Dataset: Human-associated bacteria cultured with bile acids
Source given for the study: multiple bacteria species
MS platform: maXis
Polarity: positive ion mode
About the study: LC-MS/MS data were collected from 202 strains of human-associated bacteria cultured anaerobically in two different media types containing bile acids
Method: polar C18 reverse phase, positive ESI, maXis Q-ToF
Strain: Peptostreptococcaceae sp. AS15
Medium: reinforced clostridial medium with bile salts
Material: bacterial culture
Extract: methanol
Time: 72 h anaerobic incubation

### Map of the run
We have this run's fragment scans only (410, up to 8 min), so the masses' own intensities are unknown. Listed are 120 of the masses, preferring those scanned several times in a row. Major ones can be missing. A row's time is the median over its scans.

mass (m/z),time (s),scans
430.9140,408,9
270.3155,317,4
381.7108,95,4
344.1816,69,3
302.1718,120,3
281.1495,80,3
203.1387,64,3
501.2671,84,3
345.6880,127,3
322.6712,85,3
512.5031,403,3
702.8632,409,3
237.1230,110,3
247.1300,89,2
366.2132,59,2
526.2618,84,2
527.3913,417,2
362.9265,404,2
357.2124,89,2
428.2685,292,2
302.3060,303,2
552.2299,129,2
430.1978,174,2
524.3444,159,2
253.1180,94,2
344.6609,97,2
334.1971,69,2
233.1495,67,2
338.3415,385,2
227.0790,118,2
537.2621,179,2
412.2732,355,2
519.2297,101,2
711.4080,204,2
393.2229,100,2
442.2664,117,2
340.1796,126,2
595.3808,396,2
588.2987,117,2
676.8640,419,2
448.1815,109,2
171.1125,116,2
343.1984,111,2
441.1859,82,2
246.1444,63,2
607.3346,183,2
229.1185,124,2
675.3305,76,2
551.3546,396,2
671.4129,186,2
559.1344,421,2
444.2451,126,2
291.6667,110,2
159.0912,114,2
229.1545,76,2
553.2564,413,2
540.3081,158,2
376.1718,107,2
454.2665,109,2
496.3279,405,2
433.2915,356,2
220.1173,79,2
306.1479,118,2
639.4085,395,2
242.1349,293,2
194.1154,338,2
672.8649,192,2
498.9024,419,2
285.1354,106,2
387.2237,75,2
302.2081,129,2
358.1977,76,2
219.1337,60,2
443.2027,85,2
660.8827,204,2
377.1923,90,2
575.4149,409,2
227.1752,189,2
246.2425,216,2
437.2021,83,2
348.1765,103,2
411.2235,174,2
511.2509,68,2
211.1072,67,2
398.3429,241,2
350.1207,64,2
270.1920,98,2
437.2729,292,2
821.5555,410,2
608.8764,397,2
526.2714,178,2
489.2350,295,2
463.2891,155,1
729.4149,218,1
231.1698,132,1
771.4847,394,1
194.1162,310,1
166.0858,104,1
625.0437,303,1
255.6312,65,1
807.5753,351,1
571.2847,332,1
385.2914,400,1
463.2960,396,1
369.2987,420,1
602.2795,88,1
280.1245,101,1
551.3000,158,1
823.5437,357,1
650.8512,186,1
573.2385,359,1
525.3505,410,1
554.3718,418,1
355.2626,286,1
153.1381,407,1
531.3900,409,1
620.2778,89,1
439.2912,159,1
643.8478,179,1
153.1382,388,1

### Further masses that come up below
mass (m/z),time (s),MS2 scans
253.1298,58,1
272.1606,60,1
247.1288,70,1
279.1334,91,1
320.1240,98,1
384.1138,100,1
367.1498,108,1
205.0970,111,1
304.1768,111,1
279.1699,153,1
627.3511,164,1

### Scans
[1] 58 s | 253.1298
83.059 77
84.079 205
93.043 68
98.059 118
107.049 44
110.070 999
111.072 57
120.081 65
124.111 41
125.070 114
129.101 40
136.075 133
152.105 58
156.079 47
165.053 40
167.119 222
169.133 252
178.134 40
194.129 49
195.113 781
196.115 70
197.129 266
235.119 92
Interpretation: [M+H]+ of C11H16N4O3; a weak lead is Pro-His, O=C(O)C(Cc1cnc[nH]1)NC(=O)C1CCCN1 or something close to it.
Annotated peaks:
- m/z 235.119 C11H15N4O2+ (loss of H2O)
- m/z 197.129 C10H17N2O2+ (loss of CN2O)
- m/z 195.113 C10H15N2O2+ (loss of CH2N2O)
- m/z 194.129 C10H16N3O+ (loss of CHNO2)
- m/z 178.134 C10H16N3+ (loss of CHNO3)
- m/z 169.133 C9H17N2O+ (loss of C2N2O2)
- m/z 136.075 C8H10NO+
- m/z 120.081 C8H10N+
- m/z 110.070 C5H8N3+
- m/z 107.049 C7H7O+
- m/z 98.059 C5H8NO+
Possible structures for C11H16N4O3 [M+H]+ (probability):
- Pro-His, O=C(O)C(Cc1cnc[nH]1)NC(=O)C1CCCN1, p=39%
- Histidylproline, NC(Cc1c[nH]cn1)C(=O)N1CCCC1C(=O)O, p=6%
- other, p=55%

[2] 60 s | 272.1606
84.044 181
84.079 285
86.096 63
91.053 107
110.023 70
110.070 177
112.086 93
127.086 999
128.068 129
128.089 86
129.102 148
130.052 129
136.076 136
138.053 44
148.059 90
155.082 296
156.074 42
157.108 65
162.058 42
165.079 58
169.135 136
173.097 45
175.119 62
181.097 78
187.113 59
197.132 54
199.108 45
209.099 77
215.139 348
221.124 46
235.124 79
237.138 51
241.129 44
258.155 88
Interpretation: [M+H]+ of C12H21N3O4; a weak lead is Gly-Pro-Val, CC(C)C(NC(=O)C1CCCN1C(=O)CN)C(=O)O or something close to it.
Annotated peaks:
- m/z 215.139 C10H19N2O3+ (loss of C2H3NO)
- m/z 199.108 C9H15N2O3+ (loss of C3H7NO)
- m/z 181.097 C9H13N2O2+ (loss of C3H9NO2)
- m/z 155.082 C7H11N2O2+
- m/z 136.076 C8H10NO+
- m/z 130.052 C8H6N2+•
- m/z 129.102 C6H13N2O+
- m/z 127.086 C6H11N2O+
- m/z 112.086 C5H10N3+
- m/z 110.070 C5H8N3+
- m/z 110.023 C5H4NO2+
- m/z 91.053 C7H7+
- m/z 86.096 C5H12N+
- m/z 84.044 C4H6NO+

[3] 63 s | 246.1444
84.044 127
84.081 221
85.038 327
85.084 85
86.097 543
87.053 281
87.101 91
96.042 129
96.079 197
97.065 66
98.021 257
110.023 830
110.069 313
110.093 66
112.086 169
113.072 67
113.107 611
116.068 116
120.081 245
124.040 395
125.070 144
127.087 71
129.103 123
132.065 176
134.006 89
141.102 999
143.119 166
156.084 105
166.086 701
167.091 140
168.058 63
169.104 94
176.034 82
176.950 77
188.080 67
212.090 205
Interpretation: [M+H]+ of C10H19N3O4; a weak lead is Asn-Leu, CC(C)CC(NC(=O)C(N)CC(N)=O)C(=O)O or something close to it.
Annotated peaks:
- m/z 166.086 C9H12NO2+
- m/z 141.102 C7H13N2O+
- m/z 132.065 C5H10NO3+
- m/z 129.103 C6H13N2O+
- m/z 127.087 C6H11N2O+
- m/z 124.040 C6H6NO2+
- m/z 120.081 C8H10N+
- m/z 113.107 C6H13N2+
- m/z 113.072 C5H9N2O+
- m/z 112.086 C5H10N3+
- m/z 110.023 C5H4NO2+
- m/z 97.065 C6H9O+
- m/z 86.097 C5H12N+
- m/z 84.081 C5H10N+
- m/z 84.044 C4H6NO+

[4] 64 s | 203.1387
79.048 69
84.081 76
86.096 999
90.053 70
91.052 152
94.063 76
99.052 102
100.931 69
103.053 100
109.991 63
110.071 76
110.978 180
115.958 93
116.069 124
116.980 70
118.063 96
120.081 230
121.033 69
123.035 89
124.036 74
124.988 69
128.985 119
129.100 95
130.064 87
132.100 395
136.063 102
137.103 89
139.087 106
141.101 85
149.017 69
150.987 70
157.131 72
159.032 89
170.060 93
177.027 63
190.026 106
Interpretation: Ion C9H19N2O3+, likely [M+H]+ of C9H18N2O3; structure open.

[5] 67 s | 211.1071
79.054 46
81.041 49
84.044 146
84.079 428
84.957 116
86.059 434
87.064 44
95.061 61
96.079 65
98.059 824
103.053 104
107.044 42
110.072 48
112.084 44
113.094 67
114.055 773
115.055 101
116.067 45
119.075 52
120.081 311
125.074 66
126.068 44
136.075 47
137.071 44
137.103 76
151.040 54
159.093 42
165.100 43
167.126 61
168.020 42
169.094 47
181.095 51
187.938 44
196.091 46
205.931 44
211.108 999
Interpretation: [M+H]+ of C10H14N2O3; a weak lead is Cyclic-Pro-hyp, O=C1C2CC(O)CN2C(=O)C2CCCN12 or something close to it. Likely class: Carboxylic acids and derivatives.
Annotated peaks:
- m/z 211.108 C10H15N2O3+ (precursor)
- m/z 137.071 C7H9N2O+ (loss of C3H6O2)
- m/z 136.075 C8H10NO+ (loss of C2H5NO2)
- m/z 120.081 C8H10N+ (loss of C2H5NO3)
- m/z 115.055 C9H7+
- m/z 114.055 C5H8NO2+ (loss of C5H7NO)
- m/z 103.053 C8H7+
- m/z 98.059 C5H8NO+
- m/z 95.061 C5H7N2+
- m/z 86.059 C4H8NO+
- m/z 84.044 C4H6NO+
- m/z 79.054 C6H7+

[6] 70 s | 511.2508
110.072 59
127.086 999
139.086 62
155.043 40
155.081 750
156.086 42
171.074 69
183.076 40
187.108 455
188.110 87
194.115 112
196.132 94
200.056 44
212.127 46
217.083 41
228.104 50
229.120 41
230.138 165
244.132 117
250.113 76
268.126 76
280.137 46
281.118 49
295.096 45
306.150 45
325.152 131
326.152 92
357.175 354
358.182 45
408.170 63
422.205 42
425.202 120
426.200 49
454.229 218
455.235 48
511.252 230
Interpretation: [M+H]+ of C22H34N6O8; a weak lead is CC(NC(=O)C1CCCN1C(=O)CNC(=O)C1CC(O)CN1C(=O)C1CCCN1C(=O)CN)C(=O)O or something close to it.
Annotated peaks:
- m/z 511.252 C22H35N6O8+ (precursor)
- m/z 454.229 C20H32N5O7+ (loss of C2H3NO)
- m/z 426.200 C18H28N5O7+ (loss of C4H7NO)
- m/z 425.202 C19H29N4O7+ (loss of C3H6N2O)
- m/z 422.205 C19H28N5O6+ (loss of C3H7NO2)
- m/z 281.118 C18H17O3+
- m/z 250.113 C7H16N5O5+
- m/z 230.138 C11H20NO4+
- m/z 229.120 C11H13N6+
- m/z 217.083 C9H9N6O+
- m/z 187.108 C8H15N2O3+
- m/z 183.076 C8H11N2O3+
- m/z 155.081 C7H11N2O2+
- m/z 139.086 C7H11N2O+
- m/z 127.086 C6H11N2O+
- m/z 110.072 C5H8N3+

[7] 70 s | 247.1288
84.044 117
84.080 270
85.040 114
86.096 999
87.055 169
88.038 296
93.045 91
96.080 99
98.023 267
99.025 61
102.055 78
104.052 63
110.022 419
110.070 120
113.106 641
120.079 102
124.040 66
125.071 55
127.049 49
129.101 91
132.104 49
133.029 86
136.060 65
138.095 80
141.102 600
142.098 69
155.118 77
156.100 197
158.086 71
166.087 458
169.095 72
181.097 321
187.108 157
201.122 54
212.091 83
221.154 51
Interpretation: [M+H]+ of C10H18N2O5; a weak lead is aspartylleucine, CC(C)CC(NC(=O)C(N)CC(=O)O)C(=O)O or something close to it.
Annotated peaks:
- m/z 212.091 C10H14NO4+ (loss of H2O + NH3)
- m/z 187.108 C8H15N2O3+ (loss of C2H4O2)
- m/z 181.097 C9H13N2O2+
- m/z 166.087 C9H12NO2+
- m/z 155.118 C8H15N2O+ (loss of C2H4O4)
- m/z 141.102 C7H13N2O+
- m/z 136.060 C4H10NO4+
- m/z 133.029 C8H5O2+
- m/z 127.049 C5H7N2O2+
- m/z 125.071 C6H9N2O+
- m/z 124.040 C6H6NO2+
- m/z 102.055 C4H8NO2+
- m/z 98.023 C4H4NO2+
- m/z 96.080 C6H10N+
- m/z 93.045 C5H5N2+
- m/z 87.055 C3H7N2O+
- m/z 86.096 C5H12N+
- m/z 85.040 C3H5N2O+
- m/z 84.080 C5H10N+
- m/z 84.044 C4H6NO+

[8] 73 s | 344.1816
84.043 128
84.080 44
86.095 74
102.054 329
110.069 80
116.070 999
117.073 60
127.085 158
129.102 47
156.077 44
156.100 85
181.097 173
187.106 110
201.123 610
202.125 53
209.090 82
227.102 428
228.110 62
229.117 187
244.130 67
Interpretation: Ion C15H26N3O6+, likely [M+H]+ of C15H25N3O6; structure open.
Annotated peaks:
- m/z 244.130 C10H18N3O4+
- m/z 229.117 C10H17N2O4+
- m/z 227.102 C10H15N2O4+
- m/z 201.123 C9H17N2O3+
- m/z 181.097 C9H13N2O2+
- m/z 156.077 C6H10N3O2+
- m/z 129.102 C6H13N2O+
- m/z 116.070 C5H10NO2+
- m/z 102.054 C4H8NO2+
- m/z 84.080 C5H10N+
Possible structures for C15H25N3O6 [M+H]+ (probability):
- Glu-Val-Pro, CC(C)C(NC(=O)C(N)CCC(=O)O)C(=O)N1CCCC1C(=O)O, p=47%
- Val-Glu-Pro, CC(C)C(N)C(=O)NC(CCC(=O)O)C(=O)N1CCCC1C(=O)O, p=3%
- other, p=50%

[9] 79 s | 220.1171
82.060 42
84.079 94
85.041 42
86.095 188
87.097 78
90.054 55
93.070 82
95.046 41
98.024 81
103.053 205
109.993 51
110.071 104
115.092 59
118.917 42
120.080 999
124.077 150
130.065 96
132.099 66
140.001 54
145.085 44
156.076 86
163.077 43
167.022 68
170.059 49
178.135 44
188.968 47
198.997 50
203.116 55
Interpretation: [M+H]+ of C9H17NO5, probably pantothenic acid, CC(C)(CO)C(O)C(=O)NCCC(=O)O. This scan alone may not settle the call.
Annotated peaks:
- m/z 130.065 C9H8N+
- m/z 124.077 C7H10NO+
- m/z 120.080 C8H10N+
- m/z 103.053 C8H7+
- m/z 98.024 C4H4NO2+
- m/z 93.070 C7H9+
Possible structures for C9H17NO5 [M+H]+ (probability):
- pantothenic acid, CC(C)(CO)C(O)C(=O)NCCC(=O)O, p=82%
- other, p=18%

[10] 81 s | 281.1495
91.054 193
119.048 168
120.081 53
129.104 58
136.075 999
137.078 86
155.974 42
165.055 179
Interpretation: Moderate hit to Tyrosyl-Valine, CC(C)C(NC(=O)C(N)Cc1ccc(O)cc1)C(=O)O; C14H20N2O4 as [M+H]+. The formula is firmer than the structure.
Annotated peaks:
- m/z 136.075 C8H10NO+
- m/z 120.081 C8H10N+
- m/z 119.048 C8H7O+
- m/z 91.054 C7H7+

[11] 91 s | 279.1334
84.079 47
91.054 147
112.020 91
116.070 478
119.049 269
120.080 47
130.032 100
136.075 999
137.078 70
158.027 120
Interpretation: Formula C14H18N2O4, ion [M+H]+. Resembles tyrosyl-proline (NC(Cc1ccc(O)cc1)C(=O)N1CCCC1C(=O)O) but not peak for peak; possibly an isomer.
Annotated peaks:
- m/z 136.075 C8H10NO+
- m/z 119.049 C8H7O+
- m/z 116.070 C5H10NO2+
- m/z 91.054 C7H7+

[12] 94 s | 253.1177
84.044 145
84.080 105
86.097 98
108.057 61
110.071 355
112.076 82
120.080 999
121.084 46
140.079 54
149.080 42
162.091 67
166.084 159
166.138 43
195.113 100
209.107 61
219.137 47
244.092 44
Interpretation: [M+H]+ of C12H16N2O4; a weak lead is Ser-phe, NC(CO)C(=O)NC(Cc1ccccc1)C(=O)O or something close to it.
Annotated peaks:
- m/z 195.113 C10H15N2O2+ (loss of C2H2O2)
- m/z 162.091 C10H12NO+ (loss of C2H5NO3)
- m/z 149.080 C6H13O4+
- m/z 120.080 C8H10N+
- m/z 86.097 C5H12N+
- m/z 84.080 C5H10N+
- m/z 84.044 C4H6NO+
Possible structures for C12H16N2O4 [M+H]+ (probability):
- Ser-phe, NC(CO)C(=O)NC(Cc1ccccc1)C(=O)O, p=26%
- H-Phe-Ser-OH, NC(Cc1ccccc1)C(=O)NC(CO)C(=O)O, p=5%
- other, p=69%

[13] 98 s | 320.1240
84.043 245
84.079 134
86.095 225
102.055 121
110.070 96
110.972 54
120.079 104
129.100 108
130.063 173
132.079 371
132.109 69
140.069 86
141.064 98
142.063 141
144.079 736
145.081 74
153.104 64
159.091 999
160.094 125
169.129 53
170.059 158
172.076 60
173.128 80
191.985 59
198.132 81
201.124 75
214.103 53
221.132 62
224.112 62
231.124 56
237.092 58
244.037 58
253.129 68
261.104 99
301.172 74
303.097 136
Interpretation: [M+H]+ of C15H17N3O5; a weak lead is Tryptophyl-Aspartate, NC(Cc1c[nH]c2ccccc12)C(=O)NC(CC(=O)O)C(=O)O or something close to it. Likely class: Carboxylic acids and derivatives. This scan alone may not settle the call.
Annotated peaks:
- m/z 303.097 C15H15N2O5+ (loss of NH3)
- m/z 172.076 C11H10NO+
- m/z 170.059 C11H8NO+
- m/z 159.091 C10H11N2+
- m/z 110.070 C5H8N3+
- m/z 102.055 C4H8NO2+

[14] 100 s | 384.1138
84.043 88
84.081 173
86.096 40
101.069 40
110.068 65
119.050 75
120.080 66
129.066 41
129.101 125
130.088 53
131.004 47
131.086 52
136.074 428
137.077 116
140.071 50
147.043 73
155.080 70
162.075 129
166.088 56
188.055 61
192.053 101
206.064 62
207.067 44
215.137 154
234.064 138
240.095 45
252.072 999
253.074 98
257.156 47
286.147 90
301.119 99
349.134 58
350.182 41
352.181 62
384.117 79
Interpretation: [M+H]+ of C14H17N5O8; best candidate, uncertain: S-N6-succinyladenosine, O=C(O)CC(Nc1ncnc2c1ncn2C1OC(CO)C(O)C1O)C(=O)O.
Annotated peaks:
- m/z 384.117 C14H18N5O8+ (precursor)
- m/z 234.064 C11H10N2O4+•
- m/z 207.067 C12H7N4+
- m/z 192.053 C9H8N2O3+•
- m/z 188.055 C7H10NO5+
- m/z 162.075 C6H12NO4+
- m/z 140.071 C7H10NO2+
- m/z 131.086 C10H11+
- m/z 129.066 C5H9N2O2+
- m/z 120.080 C8H10N+
- m/z 119.050 C8H7O+
- m/z 86.096 C5H12N+
- m/z 84.081 C5H10N+
Possible structures for C14H17N5O8 [M+H]+ (probability):
- S-N6-succinyladenosine, O=C(O)CC(Nc1ncnc2c1ncn2C1OC(CO)C(O)C1O)C(=O)O, p=51%
- other, p=49%

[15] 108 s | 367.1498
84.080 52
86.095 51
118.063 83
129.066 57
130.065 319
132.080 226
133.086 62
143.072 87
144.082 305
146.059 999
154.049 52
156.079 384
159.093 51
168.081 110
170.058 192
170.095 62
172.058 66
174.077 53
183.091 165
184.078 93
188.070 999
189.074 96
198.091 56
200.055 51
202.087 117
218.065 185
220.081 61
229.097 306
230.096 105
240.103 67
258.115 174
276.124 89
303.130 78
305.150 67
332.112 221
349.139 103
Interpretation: [M+H]+ of C17H22N2O7, probably 1-beta-D-Glucopyranosyl-L-tryptophan, NC(Cc1cn(C2OC(CO)C(O)C(O)C2O)c2ccccc12)C(=O)O. Likely class: Nucleoside and nucleotide analogues.
Annotated peaks:
- m/z 349.139 C17H21N2O6+ (loss of H2O)
- m/z 332.112 C17H18NO6+ (loss of H2O + NH3)
- m/z 305.150 C16H21N2O4+ (loss of CH2O3)
- m/z 276.124 C15H18NO4+ (loss of C2H5NO3)
- m/z 240.103 C15H14NO2+
- m/z 229.097 C13H13N2O2+
- m/z 220.081 C8H14NO6+
- m/z 218.065 C8H12NO6+
- m/z 202.087 C12H12NO2+
- m/z 200.055 C8H10NO5+
- m/z 198.091 C13H12NO+
- m/z 188.070 C11H10NO2+
- m/z 183.091 C12H11N2+
- m/z 174.077 C7H12NO4+
- m/z 170.058 C8H10O4+•
- m/z 168.081 C12H10N+
- m/z 144.082 C10H10N+
- m/z 130.065 C9H8N+ indolylmethyl (quinolinium)
- m/z 129.066 C5H9N2O2+
- m/z 86.095 C5H12N+
Possible structures for C17H22N2O7 [M+H]+ (probability):
- 1-beta-D-Glucopyranosyl-L-tryptophan, NC(Cc1cn(C2OC(CO)C(O)C(O)C2O)c2ccccc12)C(=O)O, p=70%
- Tryptophan 2-C-mannoside, NC(Cc1c(C2OC(CO)C(O)C(O)C2O)[nH]c2ccccc12)C(=O)O, p=9%
- other, p=21%

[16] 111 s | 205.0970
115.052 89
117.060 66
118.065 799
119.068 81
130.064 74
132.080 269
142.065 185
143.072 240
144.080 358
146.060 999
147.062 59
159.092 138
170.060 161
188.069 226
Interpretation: [M+H]+, C11H12N2O2, c1[nH]c2ccccc2c1CC(N)C(=O)O, Tryptophan [level 2].
Annotated peaks:
- m/z 188.069 C11H10NO2+ (loss of NH3)
- m/z 170.060 C11H8NO+ (loss of H2O + NH3)
- m/z 159.092 C10H11N2+ tryptophan immonium
- m/z 146.060 C9H8NO+ (loss of C2H5NO)
- m/z 144.080 C10H10N+ (loss of CH3NO2)
- m/z 142.065 C10H8N+ (loss of CH5NO2)
- m/z 132.080 C9H10N+ (piece *Cc1c[nH]c2ccccc12)
- m/z 118.065 C8H8N+ (piece *c1c[nH]c2ccccc12)

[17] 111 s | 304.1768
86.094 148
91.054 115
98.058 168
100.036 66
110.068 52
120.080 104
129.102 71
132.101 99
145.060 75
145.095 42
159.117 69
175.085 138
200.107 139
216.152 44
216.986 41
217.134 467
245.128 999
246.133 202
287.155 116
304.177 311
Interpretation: [M+H]+ of C15H21N5O2; probably N=C(N)NCCCC1NC(=O)C(Cc2ccccc2)NC1=O or a near isomer.
Annotated peaks:
- m/z 304.177 C15H22N5O2+ (precursor)
- m/z 245.128 C14H17N2O2+ (loss of CH5N3)
- m/z 217.134 C13H17N2O+ (loss of C2H5N3O)
- m/z 200.107 C13H14NO+
- m/z 175.085 C8H9N5+•
- m/z 159.117 C12H15+
- m/z 132.101 C6H14NO2+
- m/z 129.102 C6H13N2O+
- m/z 91.054 C7H7+

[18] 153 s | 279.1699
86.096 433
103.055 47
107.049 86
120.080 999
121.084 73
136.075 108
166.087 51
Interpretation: [M+H]+ of C15H22N2O3; probably H-Ile-Phe, CCC(C)C(N)C(=O)NC(Cc1ccccc1)C(=O)O or a near isomer.
Annotated peaks:
- m/z 166.087 C9H12NO2+
- m/z 136.075 C8H10NO+
- m/z 120.080 C8H10N+
- m/z 107.049 C7H7O+
- m/z 103.055 C8H7+
- m/z 86.096 C5H12N+

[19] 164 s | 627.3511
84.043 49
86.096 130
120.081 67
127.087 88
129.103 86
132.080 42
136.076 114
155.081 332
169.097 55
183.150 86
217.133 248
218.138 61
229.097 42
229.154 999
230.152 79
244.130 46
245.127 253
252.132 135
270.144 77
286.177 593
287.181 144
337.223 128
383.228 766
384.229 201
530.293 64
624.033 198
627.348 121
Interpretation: [M+H]+ of C32H46N6O7; a weak lead is Isoleucine, L-prolyl-phenylalanyl-prolylglycyl-prolyl-, CCC(C)C(NC(=O)C1CCCN1C(=O)CNC(=O)C1CCCN1C(=O)C(Cc1ccccc1)NC(=O)C1CCCN1)C(=O)O or something close to it. Likely class: Polypeptides.
Annotated peaks:
- m/z 627.348 C32H47N6O7+ (precursor)
- m/z 383.228 C18H31N4O5+
- m/z 286.177 C13H24N3O4+
- m/z 270.144 C12H20N3O4+
- m/z 229.154 C11H21N2O3+
- m/z 229.097 C13H13N2O2+
- m/z 217.133 C13H17N2O+
- m/z 183.150 C10H19N2O+
- m/z 169.097 C8H13N2O2+
- m/z 155.081 C7H11N2O2+
- m/z 136.076 C8H10NO+
- m/z 132.080 C9H10N+
- m/z 129.103 C6H13N2O+
- m/z 127.087 C6H11N2O+
- m/z 120.081 C8H10N+
- m/z 86.096 C5H12N+

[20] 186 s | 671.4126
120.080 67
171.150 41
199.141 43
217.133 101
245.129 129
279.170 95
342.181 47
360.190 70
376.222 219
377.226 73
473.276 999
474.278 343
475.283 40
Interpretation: [M+H]+ of C35H54N6O7; a weak lead is CC(C)CC(NC(=O)C(Cc1ccccc1)NC(=O)C1CCCN1C(=O)C1CCCN1C(=O)C(NC(=O)C(N)C(C)C)C(C)C)C(=O)O or something close to it. Likely class: Polypeptides.
Annotated peaks:
- m/z 473.276 C25H37N4O5+
- m/z 376.222 C20H30N3O4+
- m/z 342.181 C19H24N3O3+
- m/z 279.170 C15H23N2O3+
- m/z 245.129 C14H17N2O2+
- m/z 217.133 C13H17N2O+
- m/z 171.150 C9H19N2O+
- m/z 120.080 C8H10N+

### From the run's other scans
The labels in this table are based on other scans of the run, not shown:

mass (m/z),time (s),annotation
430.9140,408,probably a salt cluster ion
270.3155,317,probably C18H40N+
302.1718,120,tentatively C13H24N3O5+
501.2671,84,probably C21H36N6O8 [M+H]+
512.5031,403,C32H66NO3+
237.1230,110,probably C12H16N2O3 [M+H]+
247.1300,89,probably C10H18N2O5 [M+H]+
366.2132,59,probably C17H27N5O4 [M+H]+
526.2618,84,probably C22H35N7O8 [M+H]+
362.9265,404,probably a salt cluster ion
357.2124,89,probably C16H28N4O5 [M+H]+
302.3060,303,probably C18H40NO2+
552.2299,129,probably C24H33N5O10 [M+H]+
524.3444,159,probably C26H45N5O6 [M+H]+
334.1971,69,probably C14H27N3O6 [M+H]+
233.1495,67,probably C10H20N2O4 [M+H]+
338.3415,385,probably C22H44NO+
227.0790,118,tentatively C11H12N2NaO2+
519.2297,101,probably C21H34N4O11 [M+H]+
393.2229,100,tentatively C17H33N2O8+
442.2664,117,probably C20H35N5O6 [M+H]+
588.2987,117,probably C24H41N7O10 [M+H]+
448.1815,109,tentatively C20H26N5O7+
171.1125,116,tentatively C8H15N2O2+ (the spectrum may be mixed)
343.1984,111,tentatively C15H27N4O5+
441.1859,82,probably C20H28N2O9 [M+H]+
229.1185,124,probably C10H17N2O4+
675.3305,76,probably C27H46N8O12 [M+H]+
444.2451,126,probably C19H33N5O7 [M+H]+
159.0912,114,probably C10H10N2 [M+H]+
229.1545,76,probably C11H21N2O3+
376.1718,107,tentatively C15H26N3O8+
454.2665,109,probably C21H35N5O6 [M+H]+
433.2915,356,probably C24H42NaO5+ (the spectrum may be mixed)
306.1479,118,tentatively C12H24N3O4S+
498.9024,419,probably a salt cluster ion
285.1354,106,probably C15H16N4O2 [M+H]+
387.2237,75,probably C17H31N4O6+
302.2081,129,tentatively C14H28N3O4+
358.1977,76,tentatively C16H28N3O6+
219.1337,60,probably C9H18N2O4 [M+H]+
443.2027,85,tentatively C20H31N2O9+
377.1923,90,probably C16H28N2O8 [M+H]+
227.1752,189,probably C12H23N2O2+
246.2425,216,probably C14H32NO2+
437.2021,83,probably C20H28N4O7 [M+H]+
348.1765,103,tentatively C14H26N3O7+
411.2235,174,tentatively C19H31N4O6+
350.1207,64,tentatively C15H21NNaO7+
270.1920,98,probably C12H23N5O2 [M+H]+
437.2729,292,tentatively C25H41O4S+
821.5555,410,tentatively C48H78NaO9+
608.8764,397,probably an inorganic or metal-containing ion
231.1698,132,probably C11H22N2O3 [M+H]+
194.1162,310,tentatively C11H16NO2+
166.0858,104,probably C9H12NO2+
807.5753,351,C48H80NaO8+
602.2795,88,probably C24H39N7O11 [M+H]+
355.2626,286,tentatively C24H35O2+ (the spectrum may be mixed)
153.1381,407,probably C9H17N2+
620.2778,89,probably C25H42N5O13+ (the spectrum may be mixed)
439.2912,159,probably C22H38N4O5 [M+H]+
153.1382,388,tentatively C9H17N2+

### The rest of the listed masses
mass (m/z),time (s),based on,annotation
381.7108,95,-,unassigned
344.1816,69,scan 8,probably C15H25N3O6 [M+H]+
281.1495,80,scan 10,"tentatively Tyrosyl-Valine or an isomer, C14H20N2O4 [M+H]+"
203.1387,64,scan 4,probably C9H18N2O3 [M+H]+
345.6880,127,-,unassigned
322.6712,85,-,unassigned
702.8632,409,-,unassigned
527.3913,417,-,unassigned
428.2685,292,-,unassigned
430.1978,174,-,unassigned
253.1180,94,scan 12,"tentatively Ser-phe or an isomer, C12H16N2O4 [M+H]+"
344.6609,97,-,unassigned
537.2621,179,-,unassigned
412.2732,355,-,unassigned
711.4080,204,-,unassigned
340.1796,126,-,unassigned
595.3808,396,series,"probably a PEG-type polymer or detergent, in a series with steps of C2H4O"
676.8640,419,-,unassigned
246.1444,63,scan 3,"tentatively Asn-Leu or an isomer, C10H19N3O4 [M+H]+"
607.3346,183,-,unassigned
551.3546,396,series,"probably a PEG-type polymer or detergent, in a series with steps of C2H4O"
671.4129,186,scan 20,"tentatively CC(C)CC(NC(=O)C(Cc1ccccc1)NC(=O)C1CCCN1C(=O)C1CCCN1C(=O)C(NC(=O)C(N)C(C)C)C(C)C)C(=O)O or an isomer, C35H54N6O7 [M+H]+"
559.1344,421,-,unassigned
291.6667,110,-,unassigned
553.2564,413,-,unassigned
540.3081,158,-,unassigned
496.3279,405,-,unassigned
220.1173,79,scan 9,"likely pantothenic acid, C9H17NO5 [M+H]+"
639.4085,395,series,"probably a PEG-type polymer or detergent, in a series with steps of C2H4O"
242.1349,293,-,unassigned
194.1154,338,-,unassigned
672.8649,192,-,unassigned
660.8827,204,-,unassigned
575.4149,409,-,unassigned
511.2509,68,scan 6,"tentatively CC(NC(=O)C1CCCN1C(=O)CNC(=O)C1CC(O)CN1C(=O)C1CCCN1C(=O)CN)C(=O)O or an isomer, C22H34N6O8 [M+H]+"
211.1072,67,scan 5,"tentatively Cyclic-Pro-hyp or an isomer, C10H14N2O3 [M+H]+"
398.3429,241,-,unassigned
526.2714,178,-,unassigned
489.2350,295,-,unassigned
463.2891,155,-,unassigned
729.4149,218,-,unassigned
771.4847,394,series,"probably a PEG-type polymer or detergent, in a series with steps of C2H4O"
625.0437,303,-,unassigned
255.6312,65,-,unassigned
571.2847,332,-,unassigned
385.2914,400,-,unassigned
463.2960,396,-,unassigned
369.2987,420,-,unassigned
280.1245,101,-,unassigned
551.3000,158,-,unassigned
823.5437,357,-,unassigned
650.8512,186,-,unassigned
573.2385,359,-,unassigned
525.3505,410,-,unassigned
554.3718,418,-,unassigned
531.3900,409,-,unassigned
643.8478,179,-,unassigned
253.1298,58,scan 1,"tentatively Pro-His or an isomer, C11H16N4O3 [M+H]+"
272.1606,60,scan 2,"tentatively Gly-Pro-Val or an isomer, C12H21N3O4 [M+H]+"
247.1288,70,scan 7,"tentatively aspartylleucine or an isomer, C10H18N2O5 [M+H]+"
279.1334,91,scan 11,"tentatively tyrosyl-proline or an isomer, C14H18N2O4 [M+H]+"
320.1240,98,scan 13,"tentatively Tryptophyl-Aspartate or an isomer, C15H17N3O5 [M+H]+"
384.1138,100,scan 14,"tentatively S-N6-succinyladenosine, C14H17N5O8 [M+H]+"
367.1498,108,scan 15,"likely 1-beta-D-Glucopyranosyl-L-tryptophan, C17H22N2O7 [M+H]+"
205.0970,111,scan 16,"putatively Tryptophan, C11H12N2O2 [M+H]+"
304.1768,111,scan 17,"likely N=C(N)NCCCC1NC(=O)C(Cc2ccccc2)NC1=O or an isomer, C15H21N5O2 [M+H]+"
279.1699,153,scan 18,"likely H-Ile-Phe or an isomer, C15H22N2O3 [M+H]+"
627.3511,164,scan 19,"tentatively Isoleucine, L-prolyl-phenylalanyl-prolylglycyl-prolyl- or an isomer, C32H46N6O7 [M+H]+"

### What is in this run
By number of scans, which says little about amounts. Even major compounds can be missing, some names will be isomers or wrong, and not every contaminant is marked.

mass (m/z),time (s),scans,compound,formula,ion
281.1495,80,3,tentatively Tyrosyl-Valine or an isomer,C14H20N2O4,[M+H]+
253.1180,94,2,tentatively Ser-phe or an isomer,C12H16N2O4,[M+H]+
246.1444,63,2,tentatively Asn-Leu or an isomer,C10H19N3O4,[M+H]+
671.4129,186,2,tentatively CC(C)CC(NC(=O)C(Cc1ccccc1)NC(=O)C1CCCN1C(=O)C1CCCN1C(=O)C(NC(=O)C(N)C(C)C)C(C)C)C(=O)O or an isomer,C35H54N6O7,[M+H]+
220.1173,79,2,likely pantothenic acid,C9H17NO5,[M+H]+
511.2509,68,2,tentatively CC(NC(=O)C1CCCN1C(=O)CNC(=O)C1CC(O)CN1C(=O)C1CCCN1C(=O)CN)C(=O)O or an isomer,C22H34N6O8,[M+H]+
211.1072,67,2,tentatively Cyclic-Pro-hyp or an isomer,C10H14N2O3,[M+H]+
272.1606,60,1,tentatively Gly-Pro-Val or an isomer,C12H21N3O4,[M+H]+
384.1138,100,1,tentatively S-N6-succinyladenosine,C14H17N5O8,[M+H]+
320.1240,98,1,tentatively Tryptophyl-Aspartate or an isomer,C15H17N3O5,[M+H]+
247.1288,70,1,tentatively aspartylleucine or an isomer,C10H18N2O5,[M+H]+
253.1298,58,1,tentatively Pro-His or an isomer,C11H16N4O3,[M+H]+
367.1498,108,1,likely 1-beta-D-Glucopyranosyl-L-tryptophan,C17H22N2O7,[M+H]+
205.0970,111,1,putatively Tryptophan,C11H12N2O2,[M+H]+
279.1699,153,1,likely H-Ile-Phe or an isomer,C15H22N2O3,[M+H]+
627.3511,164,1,"tentatively Isoleucine, L-prolyl-phenylalanyl-prolylglycyl-prolyl- or an isomer",C32H46N6O7,[M+H]+
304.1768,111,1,likely N=C(N)NCCCC1NC(=O)C(Cc2ccccc2)NC1=O or an isomer,C15H21N5O2,[M+H]+
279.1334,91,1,tentatively tyrosyl-proline or an isomer,C14H18N2O4,[M+H]+